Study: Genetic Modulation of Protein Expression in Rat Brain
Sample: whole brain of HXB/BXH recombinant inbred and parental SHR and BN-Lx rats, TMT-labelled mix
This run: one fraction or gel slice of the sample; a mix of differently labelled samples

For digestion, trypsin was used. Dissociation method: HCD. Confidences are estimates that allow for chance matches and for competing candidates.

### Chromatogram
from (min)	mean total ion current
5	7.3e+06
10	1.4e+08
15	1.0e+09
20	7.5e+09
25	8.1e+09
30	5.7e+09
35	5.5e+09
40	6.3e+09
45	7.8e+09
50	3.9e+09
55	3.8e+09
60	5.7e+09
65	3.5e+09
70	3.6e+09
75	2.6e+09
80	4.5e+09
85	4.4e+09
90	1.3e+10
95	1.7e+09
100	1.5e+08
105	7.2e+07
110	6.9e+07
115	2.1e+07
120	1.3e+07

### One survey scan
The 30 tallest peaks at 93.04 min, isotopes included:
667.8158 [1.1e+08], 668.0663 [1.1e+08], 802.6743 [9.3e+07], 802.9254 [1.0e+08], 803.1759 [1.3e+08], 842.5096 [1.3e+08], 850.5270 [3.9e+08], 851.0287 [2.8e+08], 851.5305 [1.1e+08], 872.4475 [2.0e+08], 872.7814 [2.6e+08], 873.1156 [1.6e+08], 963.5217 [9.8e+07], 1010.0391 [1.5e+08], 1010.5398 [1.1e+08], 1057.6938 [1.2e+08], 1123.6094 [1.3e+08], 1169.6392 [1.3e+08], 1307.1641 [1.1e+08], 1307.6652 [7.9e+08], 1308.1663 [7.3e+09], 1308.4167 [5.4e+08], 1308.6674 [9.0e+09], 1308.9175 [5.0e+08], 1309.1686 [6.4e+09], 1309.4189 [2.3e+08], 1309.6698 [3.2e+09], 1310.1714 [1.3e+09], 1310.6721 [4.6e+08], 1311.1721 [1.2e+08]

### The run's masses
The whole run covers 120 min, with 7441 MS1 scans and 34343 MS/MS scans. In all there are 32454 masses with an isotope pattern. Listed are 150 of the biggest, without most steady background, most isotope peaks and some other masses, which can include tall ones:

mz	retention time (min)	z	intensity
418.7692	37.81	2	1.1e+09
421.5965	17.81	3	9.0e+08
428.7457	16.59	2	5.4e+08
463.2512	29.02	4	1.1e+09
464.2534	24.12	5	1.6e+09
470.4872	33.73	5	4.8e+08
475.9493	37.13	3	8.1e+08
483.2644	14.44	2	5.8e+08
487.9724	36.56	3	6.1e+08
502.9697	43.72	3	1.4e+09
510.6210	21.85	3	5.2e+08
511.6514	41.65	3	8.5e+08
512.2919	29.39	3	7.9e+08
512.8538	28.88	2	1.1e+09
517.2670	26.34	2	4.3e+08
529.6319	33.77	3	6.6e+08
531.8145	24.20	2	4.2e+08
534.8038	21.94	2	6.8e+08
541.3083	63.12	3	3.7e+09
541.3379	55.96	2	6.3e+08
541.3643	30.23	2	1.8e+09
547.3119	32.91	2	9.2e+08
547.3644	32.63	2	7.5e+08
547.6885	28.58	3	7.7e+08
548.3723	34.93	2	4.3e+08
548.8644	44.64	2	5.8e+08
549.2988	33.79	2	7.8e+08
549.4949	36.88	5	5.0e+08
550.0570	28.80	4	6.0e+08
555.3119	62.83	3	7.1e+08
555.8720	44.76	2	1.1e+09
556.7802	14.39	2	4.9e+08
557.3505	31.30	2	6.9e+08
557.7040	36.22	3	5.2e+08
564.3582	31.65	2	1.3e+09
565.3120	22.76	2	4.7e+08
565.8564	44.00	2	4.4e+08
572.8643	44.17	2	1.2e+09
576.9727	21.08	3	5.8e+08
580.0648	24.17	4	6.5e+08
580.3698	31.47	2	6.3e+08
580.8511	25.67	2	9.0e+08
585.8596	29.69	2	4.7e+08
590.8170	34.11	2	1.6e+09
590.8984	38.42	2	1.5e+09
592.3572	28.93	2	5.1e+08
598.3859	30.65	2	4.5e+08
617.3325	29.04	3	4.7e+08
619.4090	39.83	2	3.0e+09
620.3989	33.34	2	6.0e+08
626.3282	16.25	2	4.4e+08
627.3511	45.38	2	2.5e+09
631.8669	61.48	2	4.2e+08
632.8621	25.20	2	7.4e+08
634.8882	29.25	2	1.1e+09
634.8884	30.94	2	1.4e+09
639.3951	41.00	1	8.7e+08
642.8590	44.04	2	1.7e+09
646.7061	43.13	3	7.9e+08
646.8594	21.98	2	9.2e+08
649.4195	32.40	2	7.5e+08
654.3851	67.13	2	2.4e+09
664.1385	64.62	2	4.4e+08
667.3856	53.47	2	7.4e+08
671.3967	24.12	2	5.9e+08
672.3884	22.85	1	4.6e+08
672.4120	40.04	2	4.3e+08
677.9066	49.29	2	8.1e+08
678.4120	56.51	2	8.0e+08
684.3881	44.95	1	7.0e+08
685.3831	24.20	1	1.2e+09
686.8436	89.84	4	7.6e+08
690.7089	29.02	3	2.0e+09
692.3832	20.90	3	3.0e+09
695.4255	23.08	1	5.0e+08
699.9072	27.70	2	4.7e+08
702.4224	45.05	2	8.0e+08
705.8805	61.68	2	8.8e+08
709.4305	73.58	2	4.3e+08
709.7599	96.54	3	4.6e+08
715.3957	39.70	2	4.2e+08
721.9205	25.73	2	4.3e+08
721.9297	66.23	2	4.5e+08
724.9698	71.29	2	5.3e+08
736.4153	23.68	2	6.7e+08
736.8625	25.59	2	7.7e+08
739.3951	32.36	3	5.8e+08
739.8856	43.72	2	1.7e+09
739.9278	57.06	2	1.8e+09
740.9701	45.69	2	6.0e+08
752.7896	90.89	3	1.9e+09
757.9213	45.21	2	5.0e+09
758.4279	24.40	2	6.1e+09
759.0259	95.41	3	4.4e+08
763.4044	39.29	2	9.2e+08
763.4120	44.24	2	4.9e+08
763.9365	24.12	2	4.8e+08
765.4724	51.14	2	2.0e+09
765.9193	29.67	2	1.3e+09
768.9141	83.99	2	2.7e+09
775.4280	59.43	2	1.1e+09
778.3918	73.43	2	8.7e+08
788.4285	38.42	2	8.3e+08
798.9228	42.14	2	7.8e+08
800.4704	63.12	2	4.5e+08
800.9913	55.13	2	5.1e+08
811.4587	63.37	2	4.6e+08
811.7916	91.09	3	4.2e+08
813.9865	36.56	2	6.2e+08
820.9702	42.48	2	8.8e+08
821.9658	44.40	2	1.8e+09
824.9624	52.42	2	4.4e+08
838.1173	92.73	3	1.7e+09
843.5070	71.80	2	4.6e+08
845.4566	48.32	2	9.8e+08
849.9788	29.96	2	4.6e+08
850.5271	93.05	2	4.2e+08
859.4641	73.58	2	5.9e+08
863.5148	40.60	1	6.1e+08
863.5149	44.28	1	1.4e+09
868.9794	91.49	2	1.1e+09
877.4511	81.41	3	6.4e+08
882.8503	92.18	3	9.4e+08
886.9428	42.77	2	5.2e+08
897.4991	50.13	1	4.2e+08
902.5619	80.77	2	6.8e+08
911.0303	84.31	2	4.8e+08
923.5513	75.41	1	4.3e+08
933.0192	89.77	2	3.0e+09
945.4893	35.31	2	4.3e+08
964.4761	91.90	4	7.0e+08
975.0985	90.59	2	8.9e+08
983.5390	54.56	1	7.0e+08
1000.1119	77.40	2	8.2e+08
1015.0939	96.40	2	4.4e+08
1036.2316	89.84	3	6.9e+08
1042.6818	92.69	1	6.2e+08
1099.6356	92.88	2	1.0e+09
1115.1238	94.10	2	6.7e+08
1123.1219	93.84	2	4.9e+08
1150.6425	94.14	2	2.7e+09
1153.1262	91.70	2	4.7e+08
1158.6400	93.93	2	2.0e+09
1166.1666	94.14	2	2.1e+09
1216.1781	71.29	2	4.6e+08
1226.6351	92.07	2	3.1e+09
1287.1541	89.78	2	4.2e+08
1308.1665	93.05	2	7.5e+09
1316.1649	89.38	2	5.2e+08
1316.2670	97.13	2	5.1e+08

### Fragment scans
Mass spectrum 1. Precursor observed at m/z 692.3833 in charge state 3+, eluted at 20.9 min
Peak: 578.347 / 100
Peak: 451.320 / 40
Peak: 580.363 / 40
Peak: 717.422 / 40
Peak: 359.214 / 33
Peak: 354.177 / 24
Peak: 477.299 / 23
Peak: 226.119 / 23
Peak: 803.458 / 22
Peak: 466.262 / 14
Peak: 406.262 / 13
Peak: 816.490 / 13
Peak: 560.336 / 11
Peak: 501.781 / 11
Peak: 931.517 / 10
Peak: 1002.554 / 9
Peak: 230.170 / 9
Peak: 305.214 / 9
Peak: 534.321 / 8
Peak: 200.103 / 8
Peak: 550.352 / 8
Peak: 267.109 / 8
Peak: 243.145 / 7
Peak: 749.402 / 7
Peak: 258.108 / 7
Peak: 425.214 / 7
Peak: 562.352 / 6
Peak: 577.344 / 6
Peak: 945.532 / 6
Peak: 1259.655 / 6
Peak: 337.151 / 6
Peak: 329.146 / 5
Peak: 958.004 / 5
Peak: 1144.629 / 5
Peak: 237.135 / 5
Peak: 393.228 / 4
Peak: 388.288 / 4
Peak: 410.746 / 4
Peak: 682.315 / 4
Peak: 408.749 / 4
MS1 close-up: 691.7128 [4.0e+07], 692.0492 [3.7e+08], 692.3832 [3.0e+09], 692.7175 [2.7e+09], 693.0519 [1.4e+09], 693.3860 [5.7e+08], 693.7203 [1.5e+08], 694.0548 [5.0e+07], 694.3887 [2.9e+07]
What each peak is: 451.320 y(1) +K[TMTpro], 580.363 y(2) +E, 717.422 y(3) +H, 359.214 y(3)^2, 816.490 y(4) +V, 408.749 y(4)^2, 945.532 y(5) +E, 1144.629 y(7) +AQ, 749.402 y(10)^2 +PQQ, 406.262 b(1) +[TMTpro]-T, 477.299 b(2) +A, 578.347 b(3) +T, 803.458 b(5) +PQ, 931.517 b(6) +Q, 1002.554 b(7) +A, 1259.655 b(9) +QE, 562.352 y(2)-H2O, 560.336 b(3)-H2O, 550.352 a(3), 200.103 int QA, 226.119 int PQ, 237.135 int VH, 258.108 int QE, 267.109 int HE, 329.146 int AQE, 354.177 int PQQ, 425.214 int PQQA, 682.315 int PQQAQE, 305.214 whole tag
Match: [TMTpro]-TATPQQAQEVHEK[TMTpro]
Certainty: 0.99
Lower-ranked matches: none
Source protein: Triosephosphate isomerase (Tpi1, P48500)

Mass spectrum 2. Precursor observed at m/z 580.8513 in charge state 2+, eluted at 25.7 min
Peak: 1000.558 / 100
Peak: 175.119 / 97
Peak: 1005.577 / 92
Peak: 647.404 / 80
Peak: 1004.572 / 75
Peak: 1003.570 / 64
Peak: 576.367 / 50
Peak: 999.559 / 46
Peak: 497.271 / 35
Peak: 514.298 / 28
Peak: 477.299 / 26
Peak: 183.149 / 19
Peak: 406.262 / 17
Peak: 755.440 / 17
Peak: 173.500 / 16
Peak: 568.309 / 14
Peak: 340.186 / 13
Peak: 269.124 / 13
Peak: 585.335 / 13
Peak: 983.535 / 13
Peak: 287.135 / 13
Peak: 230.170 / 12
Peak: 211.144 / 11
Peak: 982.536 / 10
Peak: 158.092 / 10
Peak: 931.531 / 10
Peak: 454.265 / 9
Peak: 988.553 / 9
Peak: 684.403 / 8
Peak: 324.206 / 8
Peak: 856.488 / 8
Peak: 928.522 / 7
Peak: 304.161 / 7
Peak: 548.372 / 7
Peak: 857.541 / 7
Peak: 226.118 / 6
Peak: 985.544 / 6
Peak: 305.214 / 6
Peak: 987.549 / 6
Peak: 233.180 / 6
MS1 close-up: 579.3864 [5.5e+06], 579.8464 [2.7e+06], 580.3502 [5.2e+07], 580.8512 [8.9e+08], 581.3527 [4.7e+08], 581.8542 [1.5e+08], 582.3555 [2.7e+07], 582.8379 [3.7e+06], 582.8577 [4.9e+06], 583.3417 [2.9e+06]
What each peak is: 175.119 y(1) +R, 304.161 y(2) +E, 514.298 y(4) +PI, 585.335 y(5) +A, 684.403 y(6) +V, 755.440 y(7) +A, 406.262 b(1) +[TMTpro]-T, 477.299 b(2) +A, 576.367 b(3) +V, 647.404 b(4) +A, 857.541 b(6) +PI, 158.092 y(1)-NH3, 287.135 y(2)-NH3, 497.271 y(4)-NH3, 568.309 y(5)-NH3, 548.372 a(3), 183.149 int PI-CO, 211.144 int PI, 340.186 int PIE, 305.214 whole tag
Match: [TMTpro]-TAVAPIER
Certainty: 0.99
Lower-ranked matches: none
Source protein: ADP/ATP translocase 2 (Slc25a5, Q09073) (or a close relative)

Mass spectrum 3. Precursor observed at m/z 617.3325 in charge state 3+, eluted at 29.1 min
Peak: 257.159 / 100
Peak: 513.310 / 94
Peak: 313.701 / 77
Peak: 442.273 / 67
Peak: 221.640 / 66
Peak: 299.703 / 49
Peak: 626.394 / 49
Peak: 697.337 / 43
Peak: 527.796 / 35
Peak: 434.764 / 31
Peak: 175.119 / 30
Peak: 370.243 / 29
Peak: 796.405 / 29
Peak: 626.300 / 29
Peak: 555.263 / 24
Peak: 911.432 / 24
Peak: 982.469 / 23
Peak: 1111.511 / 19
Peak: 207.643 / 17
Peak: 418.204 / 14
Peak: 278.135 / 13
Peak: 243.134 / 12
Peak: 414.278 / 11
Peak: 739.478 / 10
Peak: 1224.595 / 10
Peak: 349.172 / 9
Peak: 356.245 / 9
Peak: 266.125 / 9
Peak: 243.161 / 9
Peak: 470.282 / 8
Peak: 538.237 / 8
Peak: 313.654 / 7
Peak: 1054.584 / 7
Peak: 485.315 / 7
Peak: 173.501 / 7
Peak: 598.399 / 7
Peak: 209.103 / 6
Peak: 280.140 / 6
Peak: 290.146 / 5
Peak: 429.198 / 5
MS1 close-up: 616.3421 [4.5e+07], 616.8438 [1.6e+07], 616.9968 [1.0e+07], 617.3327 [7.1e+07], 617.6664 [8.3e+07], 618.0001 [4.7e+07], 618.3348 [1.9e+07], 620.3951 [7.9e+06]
What each peak is: 175.119 y(1) +R, 290.146 y(2) +D, 418.204 y(3) +Q, 555.263 y(4) +H, 278.135 y(4)^2, 626.300 y(5) +A, 313.654 y(5)^2, 697.337 y(6) +A, 349.172 y(6)^2, 796.405 y(7) +V, 911.432 y(8) +D, 982.469 y(9) +A, 1111.511 y(10) +E, 1224.595 y(11) +L, 442.273 b(1) +[TMTpro]-H, 221.640 b(1)^2, 513.310 b(2) +A, 257.159 b(2)^2, 626.394 b(3) +L, 313.701 b(3)^2, 739.478 b(4) +L, 370.243 b(4)^2, 434.764 b(5)^2 +E, 470.282 b(6)^2 +A, 1054.584 b(7) +D, 527.796 b(7)^2, 538.237 y(4)-NH3, 414.278 a(1), 485.315 a(2), 598.399 a(3), 209.103 int AH, 243.134 int LE, 266.125 int HQ, 280.140 int AAH, 429.198 int LEAD
Match: [TMTpro]-HALLEADVAAHQDR
Certainty: 0.99
Lower-ranked matches: none
Source protein: Spectrin alpha chain, non-erythrocytic 1 (Sptan1, P16086)

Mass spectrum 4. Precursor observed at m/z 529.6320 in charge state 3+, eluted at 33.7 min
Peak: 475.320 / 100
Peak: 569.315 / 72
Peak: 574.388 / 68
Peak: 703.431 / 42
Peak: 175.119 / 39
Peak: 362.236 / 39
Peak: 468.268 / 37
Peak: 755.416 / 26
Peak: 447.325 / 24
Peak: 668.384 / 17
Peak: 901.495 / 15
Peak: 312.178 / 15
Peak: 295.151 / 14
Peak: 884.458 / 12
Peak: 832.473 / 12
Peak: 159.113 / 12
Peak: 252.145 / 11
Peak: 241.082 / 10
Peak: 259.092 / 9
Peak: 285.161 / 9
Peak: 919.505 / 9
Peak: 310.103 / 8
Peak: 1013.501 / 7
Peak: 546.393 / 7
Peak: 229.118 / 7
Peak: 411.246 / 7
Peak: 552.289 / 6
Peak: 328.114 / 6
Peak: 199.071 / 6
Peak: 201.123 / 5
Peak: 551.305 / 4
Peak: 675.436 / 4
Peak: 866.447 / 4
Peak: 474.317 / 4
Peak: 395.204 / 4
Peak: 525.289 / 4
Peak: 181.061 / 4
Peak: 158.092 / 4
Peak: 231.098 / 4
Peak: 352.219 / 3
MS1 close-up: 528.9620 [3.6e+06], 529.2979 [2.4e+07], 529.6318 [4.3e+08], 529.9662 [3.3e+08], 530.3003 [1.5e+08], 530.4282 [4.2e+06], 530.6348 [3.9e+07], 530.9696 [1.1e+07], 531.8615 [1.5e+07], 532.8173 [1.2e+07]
What each peak is: 175.119 y(1) +R, 312.178 y(2) +H, 411.246 y(3) +V, 468.268 y(4) +G, 569.315 y(5) +T, 285.161 y(5)^2, 668.384 y(6) +V, 755.416 y(7) +S, 884.458 y(8) +E, 1013.501 y(9) +E, 362.236 b(1) +[TMTpro]-G, 475.320 b(2) +I, 574.388 b(3) +V, 703.431 b(4) +E, 832.473 b(5) +E, 919.505 b(6) +S, 158.092 y(1)-NH3, 295.151 y(2)-NH3, 551.305 y(5)-H2O, 552.289 y(5)-NH3, 866.447 y(8)-H2O, 901.495 b(6)-H2O, 447.325 a(2), 546.393 a(3), 675.436 a(4), 201.123 int VT, 229.118 int VE, 231.098 int EE-CO, 241.082 int EE-H2O, 259.092 int EE, 395.204 int TGVH
Match: [TMTpro]-GIVEESVTGVHR
Certainty: 0.99
Lower-ranked matches: none
Source protein: Adenosylhomocysteinase-like 2 (Ahcyl2, A0A8I6ABA9)

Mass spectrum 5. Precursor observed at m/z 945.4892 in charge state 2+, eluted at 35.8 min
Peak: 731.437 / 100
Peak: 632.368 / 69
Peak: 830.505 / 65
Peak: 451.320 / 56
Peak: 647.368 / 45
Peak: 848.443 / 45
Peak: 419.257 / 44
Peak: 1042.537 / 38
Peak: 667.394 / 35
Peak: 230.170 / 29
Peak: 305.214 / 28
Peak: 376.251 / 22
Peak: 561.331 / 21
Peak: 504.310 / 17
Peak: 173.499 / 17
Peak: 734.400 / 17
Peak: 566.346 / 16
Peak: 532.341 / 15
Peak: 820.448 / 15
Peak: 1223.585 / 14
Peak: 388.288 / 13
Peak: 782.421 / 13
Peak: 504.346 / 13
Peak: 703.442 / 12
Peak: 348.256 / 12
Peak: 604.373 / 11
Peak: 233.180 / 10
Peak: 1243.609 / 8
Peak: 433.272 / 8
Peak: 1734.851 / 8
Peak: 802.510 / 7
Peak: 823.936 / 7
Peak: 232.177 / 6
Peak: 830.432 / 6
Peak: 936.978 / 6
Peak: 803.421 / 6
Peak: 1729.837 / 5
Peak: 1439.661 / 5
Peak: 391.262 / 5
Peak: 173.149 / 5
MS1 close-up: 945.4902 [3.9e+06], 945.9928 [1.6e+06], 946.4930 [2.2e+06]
What each peak is: 451.320 y(1) +K[TMTpro], 566.346 y(2) +D, 667.394 y(3) +T, 782.421 y(4) +D, 1042.537 y(6) +PY, 1243.609 y(8) +SN, 419.257 b(1) +[TMTpro]-N, 532.341 b(2) +I, 647.368 b(3) +D, 734.400 b(4) +S, 848.443 b(5) +N, 1223.585 b(8) +PYD, 1439.661 b(10) +TD, 830.432 b(5)-H2O, 391.262 a(1), 504.346 a(2), 820.448 a(5), 936.978 precursor-NH3^2, 305.214 whole tag
Match: [TMTpro]-NIDSNPYDTDK[TMTpro]
Certainty: 0.99
Lower-ranked matches: none
Source protein: Vesicle-fusing ATPase (Nsf, Q9QUL6)

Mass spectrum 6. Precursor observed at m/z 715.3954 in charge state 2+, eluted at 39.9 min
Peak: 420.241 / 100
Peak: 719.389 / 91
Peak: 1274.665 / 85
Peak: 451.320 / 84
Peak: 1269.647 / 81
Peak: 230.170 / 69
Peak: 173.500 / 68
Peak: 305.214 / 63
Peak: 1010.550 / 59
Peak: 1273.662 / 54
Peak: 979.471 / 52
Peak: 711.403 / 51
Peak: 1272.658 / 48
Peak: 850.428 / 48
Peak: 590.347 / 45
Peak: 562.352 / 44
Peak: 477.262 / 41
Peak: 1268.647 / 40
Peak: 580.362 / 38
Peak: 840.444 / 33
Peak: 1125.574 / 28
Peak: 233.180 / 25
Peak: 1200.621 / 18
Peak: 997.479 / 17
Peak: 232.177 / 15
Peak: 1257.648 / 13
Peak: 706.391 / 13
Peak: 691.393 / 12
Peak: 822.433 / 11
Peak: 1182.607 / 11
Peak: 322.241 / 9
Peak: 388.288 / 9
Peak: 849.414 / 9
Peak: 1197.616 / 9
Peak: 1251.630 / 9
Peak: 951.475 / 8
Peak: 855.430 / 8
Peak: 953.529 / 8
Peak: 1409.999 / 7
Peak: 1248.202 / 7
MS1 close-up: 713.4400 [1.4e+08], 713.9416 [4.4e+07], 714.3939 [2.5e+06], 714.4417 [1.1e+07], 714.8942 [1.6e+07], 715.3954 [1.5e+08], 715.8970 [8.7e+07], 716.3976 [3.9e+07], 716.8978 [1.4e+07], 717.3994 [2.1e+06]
What each peak is: 451.320 y(1) +K[TMTpro], 580.362 y(2) +E, 711.403 y(3) +M, 840.444 y(4) +E, 953.529 y(5) +L, 1010.550 y(6) +G, 420.241 b(1) +[TMTpro]-D, 477.262 b(2) +G, 590.347 b(3) +L, 719.389 b(4) +E, 850.428 b(5) +M, 979.471 b(6) +E, 822.433 y(4)-H2O, 562.352 a(3), 691.393 a(4), 951.475 a(6), 706.391 precursor-H2O^2, 305.214 whole tag
Match: [TMTpro]-DGLEMEK[TMTpro]
Certainty: 0.99
Lower-ranked matches: none
Source protein: Translationally-controlled tumor protein (Tpt1, P63029)

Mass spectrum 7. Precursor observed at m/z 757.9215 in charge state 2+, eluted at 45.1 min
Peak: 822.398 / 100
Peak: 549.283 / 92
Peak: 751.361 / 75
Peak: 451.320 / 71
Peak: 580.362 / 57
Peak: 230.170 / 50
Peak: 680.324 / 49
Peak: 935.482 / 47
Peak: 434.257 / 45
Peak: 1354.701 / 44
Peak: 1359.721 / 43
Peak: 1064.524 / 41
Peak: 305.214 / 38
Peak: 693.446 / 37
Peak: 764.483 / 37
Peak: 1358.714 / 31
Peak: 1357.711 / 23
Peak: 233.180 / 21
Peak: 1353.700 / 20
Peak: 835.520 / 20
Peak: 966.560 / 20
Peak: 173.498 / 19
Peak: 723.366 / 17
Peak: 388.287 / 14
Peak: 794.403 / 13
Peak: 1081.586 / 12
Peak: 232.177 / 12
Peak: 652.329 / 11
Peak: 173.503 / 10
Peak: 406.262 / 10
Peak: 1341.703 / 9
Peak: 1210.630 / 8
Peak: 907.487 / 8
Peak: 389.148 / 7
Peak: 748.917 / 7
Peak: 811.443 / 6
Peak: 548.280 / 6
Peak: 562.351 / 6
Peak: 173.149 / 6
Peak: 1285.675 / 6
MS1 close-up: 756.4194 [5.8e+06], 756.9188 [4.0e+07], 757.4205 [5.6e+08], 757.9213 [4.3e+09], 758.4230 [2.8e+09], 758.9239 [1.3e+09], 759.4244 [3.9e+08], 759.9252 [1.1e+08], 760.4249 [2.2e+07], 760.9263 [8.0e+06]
What each peak is: 451.320 y(1) +K[TMTpro], 580.362 y(2) +E, 693.446 y(3) +L, 764.483 y(4) +A, 835.520 y(5) +A, 966.560 y(6) +M, 1081.586 y(7) +D, 434.257 b(1) +[TMTpro]-E, 549.283 b(2) +D, 680.324 b(3) +M, 751.361 b(4) +A, 822.398 b(5) +A, 935.482 b(6) +L, 1064.524 b(7) +E, 562.351 y(2)-H2O, 406.262 a(1), 652.329 a(3), 723.366 a(4), 794.403 a(5), 907.487 a(6), 748.917 precursor-H2O^2, 389.148 int DMAA, 305.214 whole tag
Match: [TMTpro]-EDMAALEK[TMTpro]
Certainty: 0.99
Lower-ranked matches: none
Source protein: Tubulin alpha-1A chain (Tuba1a, P68370) (or a close relative)

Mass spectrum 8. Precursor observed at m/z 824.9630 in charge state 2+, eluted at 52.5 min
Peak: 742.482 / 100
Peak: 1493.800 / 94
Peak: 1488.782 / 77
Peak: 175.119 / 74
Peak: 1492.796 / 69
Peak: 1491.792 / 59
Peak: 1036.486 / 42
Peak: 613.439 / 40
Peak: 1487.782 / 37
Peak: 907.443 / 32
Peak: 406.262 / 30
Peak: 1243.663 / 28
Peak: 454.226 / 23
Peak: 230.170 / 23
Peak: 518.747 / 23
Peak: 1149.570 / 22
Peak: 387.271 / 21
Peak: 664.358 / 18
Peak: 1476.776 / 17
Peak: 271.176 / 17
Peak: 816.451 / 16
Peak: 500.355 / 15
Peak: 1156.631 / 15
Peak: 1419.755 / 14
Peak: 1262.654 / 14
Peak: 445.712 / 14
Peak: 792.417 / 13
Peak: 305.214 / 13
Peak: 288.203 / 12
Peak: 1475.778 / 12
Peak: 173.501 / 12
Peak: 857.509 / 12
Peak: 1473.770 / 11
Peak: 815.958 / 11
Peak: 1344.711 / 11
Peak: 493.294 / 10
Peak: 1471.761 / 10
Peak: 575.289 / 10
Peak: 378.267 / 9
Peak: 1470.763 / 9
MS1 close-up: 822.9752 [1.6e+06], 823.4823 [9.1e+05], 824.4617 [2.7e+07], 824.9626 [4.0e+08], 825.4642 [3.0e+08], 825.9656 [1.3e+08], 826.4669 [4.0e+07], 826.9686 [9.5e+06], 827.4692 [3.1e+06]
What each peak is: 175.119 y(1) +R, 288.203 y(2) +I, 387.271 y(3) +V, 500.355 y(4) +L, 613.439 y(5) +I, 742.482 y(6) +E, 857.509 y(7) +D, 1156.631 y(10) +GNQ, 1243.663 y(11) +S, 406.262 b(1) +[TMTpro]-T, 493.294 b(2) +S, 664.358 b(4) +GN, 792.417 b(5) +Q, 907.443 b(6) +D, 1036.486 b(7) +E, 1149.570 b(8) +I, 1262.654 b(9) +L, 271.176 y(2)-NH3, 378.267 a(1), 815.958 precursor-H2O^2, 816.451 precursor-NH3^2, 305.214 whole tag
Match: [TMTpro]-TSGNQDEILVIR
Certainty: 0.99
Lower-ranked matches: none
Source protein: Dynamin-1 (Dnm1, P21575)

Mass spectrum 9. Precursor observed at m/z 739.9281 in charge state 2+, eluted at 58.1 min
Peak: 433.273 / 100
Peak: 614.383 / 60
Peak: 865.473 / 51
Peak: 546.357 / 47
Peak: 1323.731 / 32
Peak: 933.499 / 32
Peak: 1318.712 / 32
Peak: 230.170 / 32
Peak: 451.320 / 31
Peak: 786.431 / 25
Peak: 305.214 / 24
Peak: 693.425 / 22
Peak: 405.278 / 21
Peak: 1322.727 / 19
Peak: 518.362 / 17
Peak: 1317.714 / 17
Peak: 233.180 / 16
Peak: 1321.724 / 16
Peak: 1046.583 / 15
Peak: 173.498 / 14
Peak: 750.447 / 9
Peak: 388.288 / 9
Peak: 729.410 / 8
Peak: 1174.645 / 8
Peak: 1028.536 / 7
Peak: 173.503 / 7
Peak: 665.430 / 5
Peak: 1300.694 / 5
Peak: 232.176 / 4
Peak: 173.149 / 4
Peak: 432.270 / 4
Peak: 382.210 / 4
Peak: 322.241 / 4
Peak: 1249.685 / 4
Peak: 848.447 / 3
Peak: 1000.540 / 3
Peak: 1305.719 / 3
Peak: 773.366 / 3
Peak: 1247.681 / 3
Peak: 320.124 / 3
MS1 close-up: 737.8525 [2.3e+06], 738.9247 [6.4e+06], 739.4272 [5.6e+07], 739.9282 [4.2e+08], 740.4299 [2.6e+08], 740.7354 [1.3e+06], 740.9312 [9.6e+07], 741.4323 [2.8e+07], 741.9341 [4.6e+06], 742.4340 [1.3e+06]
What each peak is: 451.320 y(1) +K[TMTpro], 614.383 y(2) +Y, 729.410 y(3) +D, 786.431 y(4) +G, 933.499 y(5) +F, 1046.583 y(6) +I, 433.273 b(1) +[TMTpro]-Q, 546.357 b(2) +I, 693.425 b(3) +F, 750.447 b(4) +G, 865.473 b(5) +D, 1028.536 b(6) +Y, 848.447 b(5)-NH3, 405.278 a(1), 518.362 a(2), 665.430 a(3), 1000.540 a(6), 320.124 int FGD, 305.214 whole tag
Match: [TMTpro]-QIFGDYK[TMTpro]
Certainty: 0.99
Lower-ranked matches: none
Source protein: Myelin proteolipid protein (Plp1, P60203)

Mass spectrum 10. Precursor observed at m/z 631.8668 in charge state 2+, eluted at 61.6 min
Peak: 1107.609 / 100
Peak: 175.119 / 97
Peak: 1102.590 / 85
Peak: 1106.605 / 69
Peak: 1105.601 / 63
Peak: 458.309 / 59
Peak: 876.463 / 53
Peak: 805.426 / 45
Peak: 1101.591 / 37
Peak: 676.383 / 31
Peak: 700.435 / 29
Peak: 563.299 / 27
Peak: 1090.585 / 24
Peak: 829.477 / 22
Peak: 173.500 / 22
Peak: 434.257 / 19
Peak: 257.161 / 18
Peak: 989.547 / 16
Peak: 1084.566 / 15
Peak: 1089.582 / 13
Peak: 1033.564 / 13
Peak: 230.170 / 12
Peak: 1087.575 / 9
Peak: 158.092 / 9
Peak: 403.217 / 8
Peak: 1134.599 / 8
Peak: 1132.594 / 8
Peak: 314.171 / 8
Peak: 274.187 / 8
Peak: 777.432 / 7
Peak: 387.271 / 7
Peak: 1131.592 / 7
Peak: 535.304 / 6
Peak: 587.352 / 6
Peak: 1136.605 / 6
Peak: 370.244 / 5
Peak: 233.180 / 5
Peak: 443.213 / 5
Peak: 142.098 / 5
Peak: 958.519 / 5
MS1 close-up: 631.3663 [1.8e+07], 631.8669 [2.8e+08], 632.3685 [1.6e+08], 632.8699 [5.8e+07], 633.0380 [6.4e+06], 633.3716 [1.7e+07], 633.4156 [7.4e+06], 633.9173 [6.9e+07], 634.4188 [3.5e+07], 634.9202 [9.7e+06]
What each peak is: 175.119 y(1) +R, 274.187 y(2) +V, 387.271 y(3) +L, 458.309 y(4) +A, 587.352 y(5) +E, 700.435 y(6) +L, 829.477 y(7) +E, 434.257 b(1) +[TMTpro]-E, 563.299 b(2) +E, 676.383 b(3) +L, 805.426 b(4) +E, 876.463 b(5) +A, 989.547 b(6) +L, 158.092 y(1)-NH3, 257.161 y(2)-NH3, 370.244 y(3)-NH3, 535.304 a(2), 777.432 a(4), 314.171 int LEA, 443.213 int ELEA
Match: [TMTpro]-EELEALVR
Certainty: 0.90
Lower-ranked matches: [TMTpro]-EELEAIVR (0.05)
Source protein: Dihydropyrimidinase-related protein 4 (Dpysl4, Q62951)

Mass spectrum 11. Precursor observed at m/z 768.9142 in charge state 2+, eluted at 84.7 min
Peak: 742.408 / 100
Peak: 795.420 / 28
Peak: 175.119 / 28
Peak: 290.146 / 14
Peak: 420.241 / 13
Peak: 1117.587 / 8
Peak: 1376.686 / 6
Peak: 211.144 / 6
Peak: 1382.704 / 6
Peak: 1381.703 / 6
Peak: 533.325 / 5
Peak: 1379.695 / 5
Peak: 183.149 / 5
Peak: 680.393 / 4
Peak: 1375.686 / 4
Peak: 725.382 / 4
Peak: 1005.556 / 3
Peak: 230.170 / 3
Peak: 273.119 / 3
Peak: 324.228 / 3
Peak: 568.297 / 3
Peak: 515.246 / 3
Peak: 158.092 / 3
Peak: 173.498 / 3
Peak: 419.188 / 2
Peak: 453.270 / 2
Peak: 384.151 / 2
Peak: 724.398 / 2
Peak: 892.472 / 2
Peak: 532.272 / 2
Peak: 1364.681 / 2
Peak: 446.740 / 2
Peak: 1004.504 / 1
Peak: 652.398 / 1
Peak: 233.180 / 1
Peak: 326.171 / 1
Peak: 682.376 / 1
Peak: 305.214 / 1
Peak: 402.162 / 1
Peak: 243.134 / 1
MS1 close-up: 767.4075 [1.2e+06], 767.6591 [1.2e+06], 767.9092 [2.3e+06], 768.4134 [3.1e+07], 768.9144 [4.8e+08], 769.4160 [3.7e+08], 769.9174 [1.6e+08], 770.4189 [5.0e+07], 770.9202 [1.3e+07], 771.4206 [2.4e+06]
What each peak is: 175.119 y(1) +R, 290.146 y(2) +D, 419.188 y(3) +E, 532.272 y(4) +I, 742.408 y(6) +PI, 1004.504 y(8) +FD, 1117.587 y(9) +L, 420.241 b(1) +[TMTpro]-D, 533.325 b(2) +L, 680.393 b(3) +F, 795.420 b(4) +D, 892.472 b(5) +P, 1005.556 b(6) +I, 158.092 y(1)-NH3, 273.119 y(2)-NH3, 402.162 y(3)-NH3, 515.246 y(4)-NH3, 724.398 y(6)-H2O, 725.382 y(6)-NH3, 652.398 a(3), 183.149 int PI-CO, 211.144 int PI, 243.134 int IE, 324.228 int PII, 326.171 int DPI, 453.270 int PIIE, 568.297 int PIIED, 305.214 whole tag
Match: [TMTpro]-DLFDPIIEDR
Certainty: 0.99
Lower-ranked matches: none
Source protein: Creatine kinase B-type (Ckb, P07335)

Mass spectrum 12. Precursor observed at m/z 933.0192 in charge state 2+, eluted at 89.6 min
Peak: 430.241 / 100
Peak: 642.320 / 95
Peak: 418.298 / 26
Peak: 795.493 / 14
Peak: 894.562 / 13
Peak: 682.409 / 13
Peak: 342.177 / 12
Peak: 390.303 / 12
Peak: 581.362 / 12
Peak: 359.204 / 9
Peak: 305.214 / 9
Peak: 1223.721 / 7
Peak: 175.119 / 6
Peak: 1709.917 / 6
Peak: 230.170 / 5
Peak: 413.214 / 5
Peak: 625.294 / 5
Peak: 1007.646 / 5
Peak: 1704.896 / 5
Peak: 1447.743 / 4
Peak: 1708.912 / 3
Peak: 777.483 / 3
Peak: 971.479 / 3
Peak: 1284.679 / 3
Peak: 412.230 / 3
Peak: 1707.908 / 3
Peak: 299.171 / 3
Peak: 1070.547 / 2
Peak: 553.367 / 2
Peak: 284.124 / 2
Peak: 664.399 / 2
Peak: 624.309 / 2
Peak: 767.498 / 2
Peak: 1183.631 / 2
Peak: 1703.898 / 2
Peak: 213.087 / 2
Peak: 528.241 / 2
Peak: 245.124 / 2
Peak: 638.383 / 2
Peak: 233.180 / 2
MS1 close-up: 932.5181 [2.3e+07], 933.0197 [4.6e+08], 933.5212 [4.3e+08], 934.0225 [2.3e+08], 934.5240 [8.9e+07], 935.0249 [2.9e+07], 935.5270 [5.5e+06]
What each peak is: 175.119 y(1) +R, 359.204 y(3) +PS, 430.241 y(4) +A, 642.320 y(6) +PD, 971.479 y(9) +LTD, 1070.547 y(10) +V, 1183.631 y(11) +L, 1284.679 y(12) +T, 1447.743 y(13) +Y, 418.298 b(1) +[TMTpro]-L, 581.362 b(2) +Y, 682.409 b(3) +T, 795.493 b(4) +L, 894.562 b(5) +V, 1007.646 b(6) +L, 1223.721 b(8) +TD, 245.124 y(2)-NH3, 342.177 y(3)-NH3, 412.230 y(4)-H2O, 413.214 y(4)-NH3, 528.241 y(5)-NH3, 624.309 y(6)-H2O, 625.294 y(6)-NH3, 664.399 b(3)-H2O, 777.483 b(4)-H2O, 390.303 a(1), 553.367 a(2), 767.498 a(4), 213.087 int DP, 284.124 int PDA, 305.214 whole tag
Match: [TMTpro]-LYTLVLTDPDAPSR
Certainty: 0.99
Lower-ranked matches: none
Source protein: Phosphatidylethanolamine-binding protein 1 (Pebp1, P31044)

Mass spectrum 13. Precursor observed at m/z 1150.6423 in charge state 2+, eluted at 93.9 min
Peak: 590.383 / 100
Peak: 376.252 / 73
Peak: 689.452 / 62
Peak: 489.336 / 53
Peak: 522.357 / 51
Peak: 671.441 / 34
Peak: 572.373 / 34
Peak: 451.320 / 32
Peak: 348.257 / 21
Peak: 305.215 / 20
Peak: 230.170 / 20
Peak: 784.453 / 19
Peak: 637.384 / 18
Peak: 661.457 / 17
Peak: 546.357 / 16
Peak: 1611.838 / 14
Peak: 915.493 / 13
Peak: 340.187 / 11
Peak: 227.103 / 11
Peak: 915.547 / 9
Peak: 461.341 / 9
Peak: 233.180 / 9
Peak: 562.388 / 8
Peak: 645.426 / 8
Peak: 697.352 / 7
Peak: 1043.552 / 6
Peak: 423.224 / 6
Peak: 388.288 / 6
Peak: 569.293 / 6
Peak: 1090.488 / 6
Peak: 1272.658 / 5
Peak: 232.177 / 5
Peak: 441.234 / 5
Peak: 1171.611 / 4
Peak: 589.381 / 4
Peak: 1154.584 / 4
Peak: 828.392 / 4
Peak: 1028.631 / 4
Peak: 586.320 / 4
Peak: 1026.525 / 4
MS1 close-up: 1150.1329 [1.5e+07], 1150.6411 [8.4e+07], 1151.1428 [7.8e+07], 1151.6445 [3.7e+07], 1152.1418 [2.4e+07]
What each peak is: 451.320 y(1) +K[TMTpro], 522.357 y(2) +A, 637.384 y(3) +D, 784.453 y(4) +F, 915.493 y(5) +M, 1043.552 y(6) +Q, 1171.611 y(7) +Q, 1272.658 y(8) +T, 1611.838 y(11) +PEL, 376.252 b(1) +[TMTpro]-A, 489.336 b(2) +L, 590.383 b(3) +T, 689.452 b(4) +V, 915.547 b(6) +PE, 1028.631 b(7) +L, 1026.525 y(6)-NH3, 1154.584 y(7)-NH3, 572.373 b(3)-H2O, 671.441 b(4)-H2O, 348.257 a(1), 461.341 a(2), 562.388 a(3), 661.457 a(4), 227.103 int PE, 340.187 int PEL, 441.234 int PELT, 569.293 int PELTQ, 697.352 int PELTQQ, 305.215 whole tag
Match: [TMTpro]-ALTVPELTQQMFDAK[TMTpro]
Certainty: 0.99
Lower-ranked matches: none
Source protein: Tubulin beta-3 chain (Tubb3, Q4QRB4) (or a close relative)

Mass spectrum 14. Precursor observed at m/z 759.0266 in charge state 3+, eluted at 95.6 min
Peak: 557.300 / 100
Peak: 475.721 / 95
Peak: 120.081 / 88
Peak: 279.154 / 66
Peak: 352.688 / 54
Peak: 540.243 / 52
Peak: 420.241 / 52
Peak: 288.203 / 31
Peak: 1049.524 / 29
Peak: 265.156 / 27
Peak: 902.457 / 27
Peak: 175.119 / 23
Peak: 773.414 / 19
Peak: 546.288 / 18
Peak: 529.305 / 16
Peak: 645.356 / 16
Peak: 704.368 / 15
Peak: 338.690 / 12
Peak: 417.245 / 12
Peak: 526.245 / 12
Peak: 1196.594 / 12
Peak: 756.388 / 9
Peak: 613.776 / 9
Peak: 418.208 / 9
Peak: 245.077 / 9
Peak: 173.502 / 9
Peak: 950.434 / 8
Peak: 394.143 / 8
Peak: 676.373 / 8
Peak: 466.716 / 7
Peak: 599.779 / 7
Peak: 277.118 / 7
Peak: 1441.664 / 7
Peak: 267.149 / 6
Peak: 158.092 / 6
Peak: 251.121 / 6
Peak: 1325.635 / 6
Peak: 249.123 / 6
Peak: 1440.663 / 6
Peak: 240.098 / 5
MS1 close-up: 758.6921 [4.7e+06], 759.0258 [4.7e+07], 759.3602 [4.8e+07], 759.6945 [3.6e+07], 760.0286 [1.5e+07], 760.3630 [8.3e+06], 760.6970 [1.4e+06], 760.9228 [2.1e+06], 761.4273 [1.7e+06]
What each peak is: 175.119 y(1) +R, 288.203 y(2) +I, 417.245 y(3) +E, 546.288 y(4) +E, 645.356 y(5) +V, 773.414 y(6) +Q, 902.457 y(7) +E, 1049.524 y(8) +F, 1196.594 y(9) +F, 1325.635 y(10) +E, 1440.663 y(11) +D, 420.241 b(1) +[TMTpro]-D, 557.300 b(2) +H, 279.154 b(2)^2, 704.368 b(3) +F, 352.688 b(3)^2, 418.208 b(4)^2 +M, 950.434 b(5) +D, 475.721 b(5)^2, 540.243 b(6)^2 +E, 613.776 b(7)^2 +F, 158.092 y(1)-NH3, 756.388 y(6)-NH3, 466.716 b(5)-H2O^2, 529.305 a(2), 676.373 a(3), 245.077 int DE, 249.123 int EF-CO, 277.118 int EF, 394.143 int FMD, 120.081 imm F, 1441.664 y(11) isotope
Match: [TMTpro]-DHFMDEFFEQVEEIR
Certainty: 0.99
Lower-ranked matches: none
Source protein: Syntaxin-1B (Stx1b, P61265)

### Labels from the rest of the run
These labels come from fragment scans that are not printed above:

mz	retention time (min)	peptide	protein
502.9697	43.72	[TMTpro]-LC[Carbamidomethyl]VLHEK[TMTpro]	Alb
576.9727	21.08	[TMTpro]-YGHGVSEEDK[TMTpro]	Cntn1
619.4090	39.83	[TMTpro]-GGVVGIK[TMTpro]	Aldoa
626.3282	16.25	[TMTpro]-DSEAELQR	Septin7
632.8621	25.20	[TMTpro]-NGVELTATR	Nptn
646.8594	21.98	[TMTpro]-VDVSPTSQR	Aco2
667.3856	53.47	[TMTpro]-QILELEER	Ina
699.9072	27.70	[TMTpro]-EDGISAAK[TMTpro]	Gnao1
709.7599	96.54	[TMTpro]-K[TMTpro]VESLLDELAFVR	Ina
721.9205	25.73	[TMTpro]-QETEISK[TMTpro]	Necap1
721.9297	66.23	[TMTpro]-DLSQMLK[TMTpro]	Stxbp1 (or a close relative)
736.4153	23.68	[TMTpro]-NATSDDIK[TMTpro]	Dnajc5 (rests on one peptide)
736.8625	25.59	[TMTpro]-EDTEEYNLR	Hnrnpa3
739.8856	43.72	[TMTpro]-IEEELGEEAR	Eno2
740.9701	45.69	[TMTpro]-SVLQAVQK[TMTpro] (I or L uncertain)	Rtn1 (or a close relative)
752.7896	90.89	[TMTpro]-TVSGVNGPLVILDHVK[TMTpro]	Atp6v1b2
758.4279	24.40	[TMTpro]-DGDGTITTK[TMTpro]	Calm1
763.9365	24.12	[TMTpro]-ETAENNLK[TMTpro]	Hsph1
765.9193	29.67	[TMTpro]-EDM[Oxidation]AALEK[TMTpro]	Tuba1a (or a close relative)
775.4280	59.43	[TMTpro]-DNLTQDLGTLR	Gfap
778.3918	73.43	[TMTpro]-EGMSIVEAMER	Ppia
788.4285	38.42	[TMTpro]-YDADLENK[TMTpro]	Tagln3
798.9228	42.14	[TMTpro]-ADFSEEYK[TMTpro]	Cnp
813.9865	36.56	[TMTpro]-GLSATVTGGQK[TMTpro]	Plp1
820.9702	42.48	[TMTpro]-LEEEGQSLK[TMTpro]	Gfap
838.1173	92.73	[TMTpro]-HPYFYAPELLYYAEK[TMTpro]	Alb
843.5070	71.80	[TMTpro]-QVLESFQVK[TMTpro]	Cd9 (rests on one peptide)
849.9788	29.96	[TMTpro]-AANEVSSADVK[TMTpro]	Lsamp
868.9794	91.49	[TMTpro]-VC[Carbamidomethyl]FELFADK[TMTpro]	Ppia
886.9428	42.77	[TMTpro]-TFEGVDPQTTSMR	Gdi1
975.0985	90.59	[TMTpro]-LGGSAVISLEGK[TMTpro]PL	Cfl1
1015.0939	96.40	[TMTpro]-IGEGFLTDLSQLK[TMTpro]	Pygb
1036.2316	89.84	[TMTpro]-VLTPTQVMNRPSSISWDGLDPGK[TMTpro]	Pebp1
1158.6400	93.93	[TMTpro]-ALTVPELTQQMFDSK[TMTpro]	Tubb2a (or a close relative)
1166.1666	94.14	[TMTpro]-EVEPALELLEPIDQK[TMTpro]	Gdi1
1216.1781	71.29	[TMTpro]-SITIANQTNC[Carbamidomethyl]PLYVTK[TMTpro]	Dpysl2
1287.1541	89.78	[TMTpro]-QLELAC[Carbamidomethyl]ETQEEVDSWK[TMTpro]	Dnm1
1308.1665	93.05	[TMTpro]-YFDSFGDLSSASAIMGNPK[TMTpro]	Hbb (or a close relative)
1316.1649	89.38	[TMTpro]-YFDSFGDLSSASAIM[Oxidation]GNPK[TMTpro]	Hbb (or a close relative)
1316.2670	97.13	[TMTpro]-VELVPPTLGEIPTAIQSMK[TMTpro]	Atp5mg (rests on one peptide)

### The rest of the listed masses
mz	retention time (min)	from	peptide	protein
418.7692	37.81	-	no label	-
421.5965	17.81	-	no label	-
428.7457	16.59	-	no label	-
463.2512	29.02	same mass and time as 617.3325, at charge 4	[TMTpro]-HALLEADVAAHQDR	Sptan1
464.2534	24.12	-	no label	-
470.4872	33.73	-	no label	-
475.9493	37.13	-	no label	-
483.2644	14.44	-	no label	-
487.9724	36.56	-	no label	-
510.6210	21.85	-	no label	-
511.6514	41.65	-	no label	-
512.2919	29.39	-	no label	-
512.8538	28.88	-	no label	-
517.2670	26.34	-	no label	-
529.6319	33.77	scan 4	[TMTpro]-GIVEESVTGVHR	Ahcyl2
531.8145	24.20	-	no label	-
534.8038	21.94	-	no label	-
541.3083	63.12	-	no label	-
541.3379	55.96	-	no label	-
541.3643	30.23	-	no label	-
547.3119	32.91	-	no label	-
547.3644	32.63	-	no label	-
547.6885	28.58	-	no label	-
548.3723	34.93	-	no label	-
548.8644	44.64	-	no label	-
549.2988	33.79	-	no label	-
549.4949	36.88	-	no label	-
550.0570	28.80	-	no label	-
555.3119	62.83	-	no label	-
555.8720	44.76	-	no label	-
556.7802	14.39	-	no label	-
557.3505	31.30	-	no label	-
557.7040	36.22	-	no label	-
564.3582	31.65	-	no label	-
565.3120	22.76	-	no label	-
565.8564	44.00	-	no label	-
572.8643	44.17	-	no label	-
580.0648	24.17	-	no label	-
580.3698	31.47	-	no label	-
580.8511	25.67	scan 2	[TMTpro]-TAVAPIER	Slc25a5 (or a close relative)
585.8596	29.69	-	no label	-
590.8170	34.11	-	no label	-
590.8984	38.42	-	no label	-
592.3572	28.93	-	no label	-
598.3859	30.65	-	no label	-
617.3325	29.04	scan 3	[TMTpro]-HALLEADVAAHQDR	Sptan1
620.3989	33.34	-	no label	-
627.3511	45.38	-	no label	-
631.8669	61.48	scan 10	[TMTpro]-EELEALVR	Dpysl4
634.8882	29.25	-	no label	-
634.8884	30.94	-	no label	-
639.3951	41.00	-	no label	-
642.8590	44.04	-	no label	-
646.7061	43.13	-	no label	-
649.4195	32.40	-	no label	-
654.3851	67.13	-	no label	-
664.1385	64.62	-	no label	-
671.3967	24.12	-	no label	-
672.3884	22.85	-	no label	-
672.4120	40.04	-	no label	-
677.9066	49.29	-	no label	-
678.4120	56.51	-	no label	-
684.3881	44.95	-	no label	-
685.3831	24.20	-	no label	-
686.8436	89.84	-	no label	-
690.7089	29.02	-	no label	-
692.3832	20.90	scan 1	[TMTpro]-TATPQQAQEVHEK[TMTpro]	Tpi1
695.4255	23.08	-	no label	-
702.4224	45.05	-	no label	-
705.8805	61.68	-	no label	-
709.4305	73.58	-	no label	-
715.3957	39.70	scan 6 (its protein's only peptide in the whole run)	[TMTpro]-DGLEMEK[TMTpro]	Tpt1 (rests on one peptide)
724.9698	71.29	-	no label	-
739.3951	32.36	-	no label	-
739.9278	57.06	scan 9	[TMTpro]-QIFGDYK[TMTpro]	Plp1
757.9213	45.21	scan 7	[TMTpro]-EDMAALEK[TMTpro]	Tuba1a (or a close relative)
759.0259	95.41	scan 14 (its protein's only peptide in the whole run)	[TMTpro]-DHFMDEFFEQVEEIR	Stx1b (rests on one peptide)
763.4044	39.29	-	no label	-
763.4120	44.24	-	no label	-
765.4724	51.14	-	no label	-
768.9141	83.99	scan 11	[TMTpro]-DLFDPIIEDR	Ckb
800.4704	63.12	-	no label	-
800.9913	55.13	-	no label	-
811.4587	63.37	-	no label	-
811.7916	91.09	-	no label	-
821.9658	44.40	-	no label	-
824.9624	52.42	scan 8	[TMTpro]-TSGNQDEILVIR	Dnm1
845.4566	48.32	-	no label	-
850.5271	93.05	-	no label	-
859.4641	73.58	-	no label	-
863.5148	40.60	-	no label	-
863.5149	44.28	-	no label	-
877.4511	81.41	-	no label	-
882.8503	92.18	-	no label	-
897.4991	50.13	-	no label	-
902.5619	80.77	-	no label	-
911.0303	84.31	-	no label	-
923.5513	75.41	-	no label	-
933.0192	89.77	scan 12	[TMTpro]-LYTLVLTDPDAPSR	Pebp1
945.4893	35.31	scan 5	[TMTpro]-NIDSNPYDTDK[TMTpro]	Nsf
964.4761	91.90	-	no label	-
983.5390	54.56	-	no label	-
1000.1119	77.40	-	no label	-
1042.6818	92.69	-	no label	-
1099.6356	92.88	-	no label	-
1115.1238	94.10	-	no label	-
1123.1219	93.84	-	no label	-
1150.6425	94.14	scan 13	[TMTpro]-ALTVPELTQQMFDAK[TMTpro]	Tubb3 (or a close relative)
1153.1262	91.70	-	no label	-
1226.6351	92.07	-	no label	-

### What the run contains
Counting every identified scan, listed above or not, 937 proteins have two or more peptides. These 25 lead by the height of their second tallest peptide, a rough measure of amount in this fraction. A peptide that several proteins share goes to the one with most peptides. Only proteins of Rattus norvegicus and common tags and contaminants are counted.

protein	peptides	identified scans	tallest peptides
Albumin (Alb, P02770)	7	20	1.7e+09 1.4e+09 1.3e+08
Fructose-bisphosphate aldolase A (Aldoa, P05065)	4	24	3.0e+09 8.9e+08 8.5e+08
Glial fibrillary acidic protein (Gfap, P47819)	7	20	1.1e+09 8.8e+08 2.9e+08
Peptidyl-prolyl cis-trans isomerase A (Ppia, P10111)	4	72	1.1e+09 8.7e+08 9.4e+07
Phosphatidylethanolamine-binding protein 1 (Pebp1, P31044)	3	15	3.0e+09 6.9e+08 1.8e+07
Myelin proteolipid protein (Plp1, P60203)	5	21	1.8e+09 6.2e+08 2.1e+08
Rab GDP dissociation inhibitor alpha (Gdi1, P50398)	2	26	2.1e+09 5.2e+08
Spectrin alpha chain, non-erythrocytic 1 (Sptan1, P16086)	13	39	5.8e+08 4.7e+08 1.0e+08
Dihydropyrimidinase-related protein 2 (Dpysl2, P47942)	3	26	1.0e+09 4.6e+08 1.2e+07
Alpha-internexin (Ina, P23565)	3	13	7.4e+08 4.6e+08 1.7e+08
Dynamin-1 (Dnm1, P21575)	9	31	4.4e+08 4.2e+08 1.1e+08
Heterogeneous nuclear ribonucleoprotein A3 (Hnrnpa3, Q6URK4)	3	23	7.7e+08 4.0e+08 1.0e+08
Tubulin beta-2A chain (Tubb2a, P85108) (or a close relative)	8	83	2.0e+09 3.9e+08 2.0e+08
2',3'-cyclic-nucleotide 3'-phosphodiesterase (Cnp, P13233)	5	15	7.8e+08 3.3e+08 5.5e+07
Creatine kinase B-type (Ckb, P07335)	4	20	2.7e+09 3.1e+08 4.7e+07
Sodium/potassium-transporting ATPase subunit alpha-2 (Atp1a2, P06686)	8	52	3.8e+08 3.0e+08 2.1e+08
Microtubule-associated protein 2 (Map2, P15146)	14	32	3.9e+08 2.9e+08 2.4e+08
Septin-7 (Septin7, Q9WVC0)	3	10	4.4e+08 2.8e+08 1.1e+07
Triosephosphate isomerase (Tpi1, P48500)	4	10	3.0e+09 2.6e+08 1.4e+07
Parkinson disease protein 7 homolog (Park7, O88767)	4	29	3.5e+08 2.4e+08 2.4e+07
Citrate synthase, mitochondrial (Cs, Q8VHF5)	3	18	3.9e+08 2.4e+08 1.2e+07
Spectrin beta chain (Sptbn1, A6JQC5)	14	52	3.0e+08 2.2e+08 1.4e+08
Septin-8 (Septin8, B0BNF1)	3	17	3.0e+08 2.2e+08 4.0e+06
Prohibitin 1 (Phb1, P67779)	6	21	2.7e+08 2.1e+08 1.5e+08
Limbic system-associated membrane protein (Lsamp, Q62813)	3	14	4.6e+08 2.1e+08 4.8e+06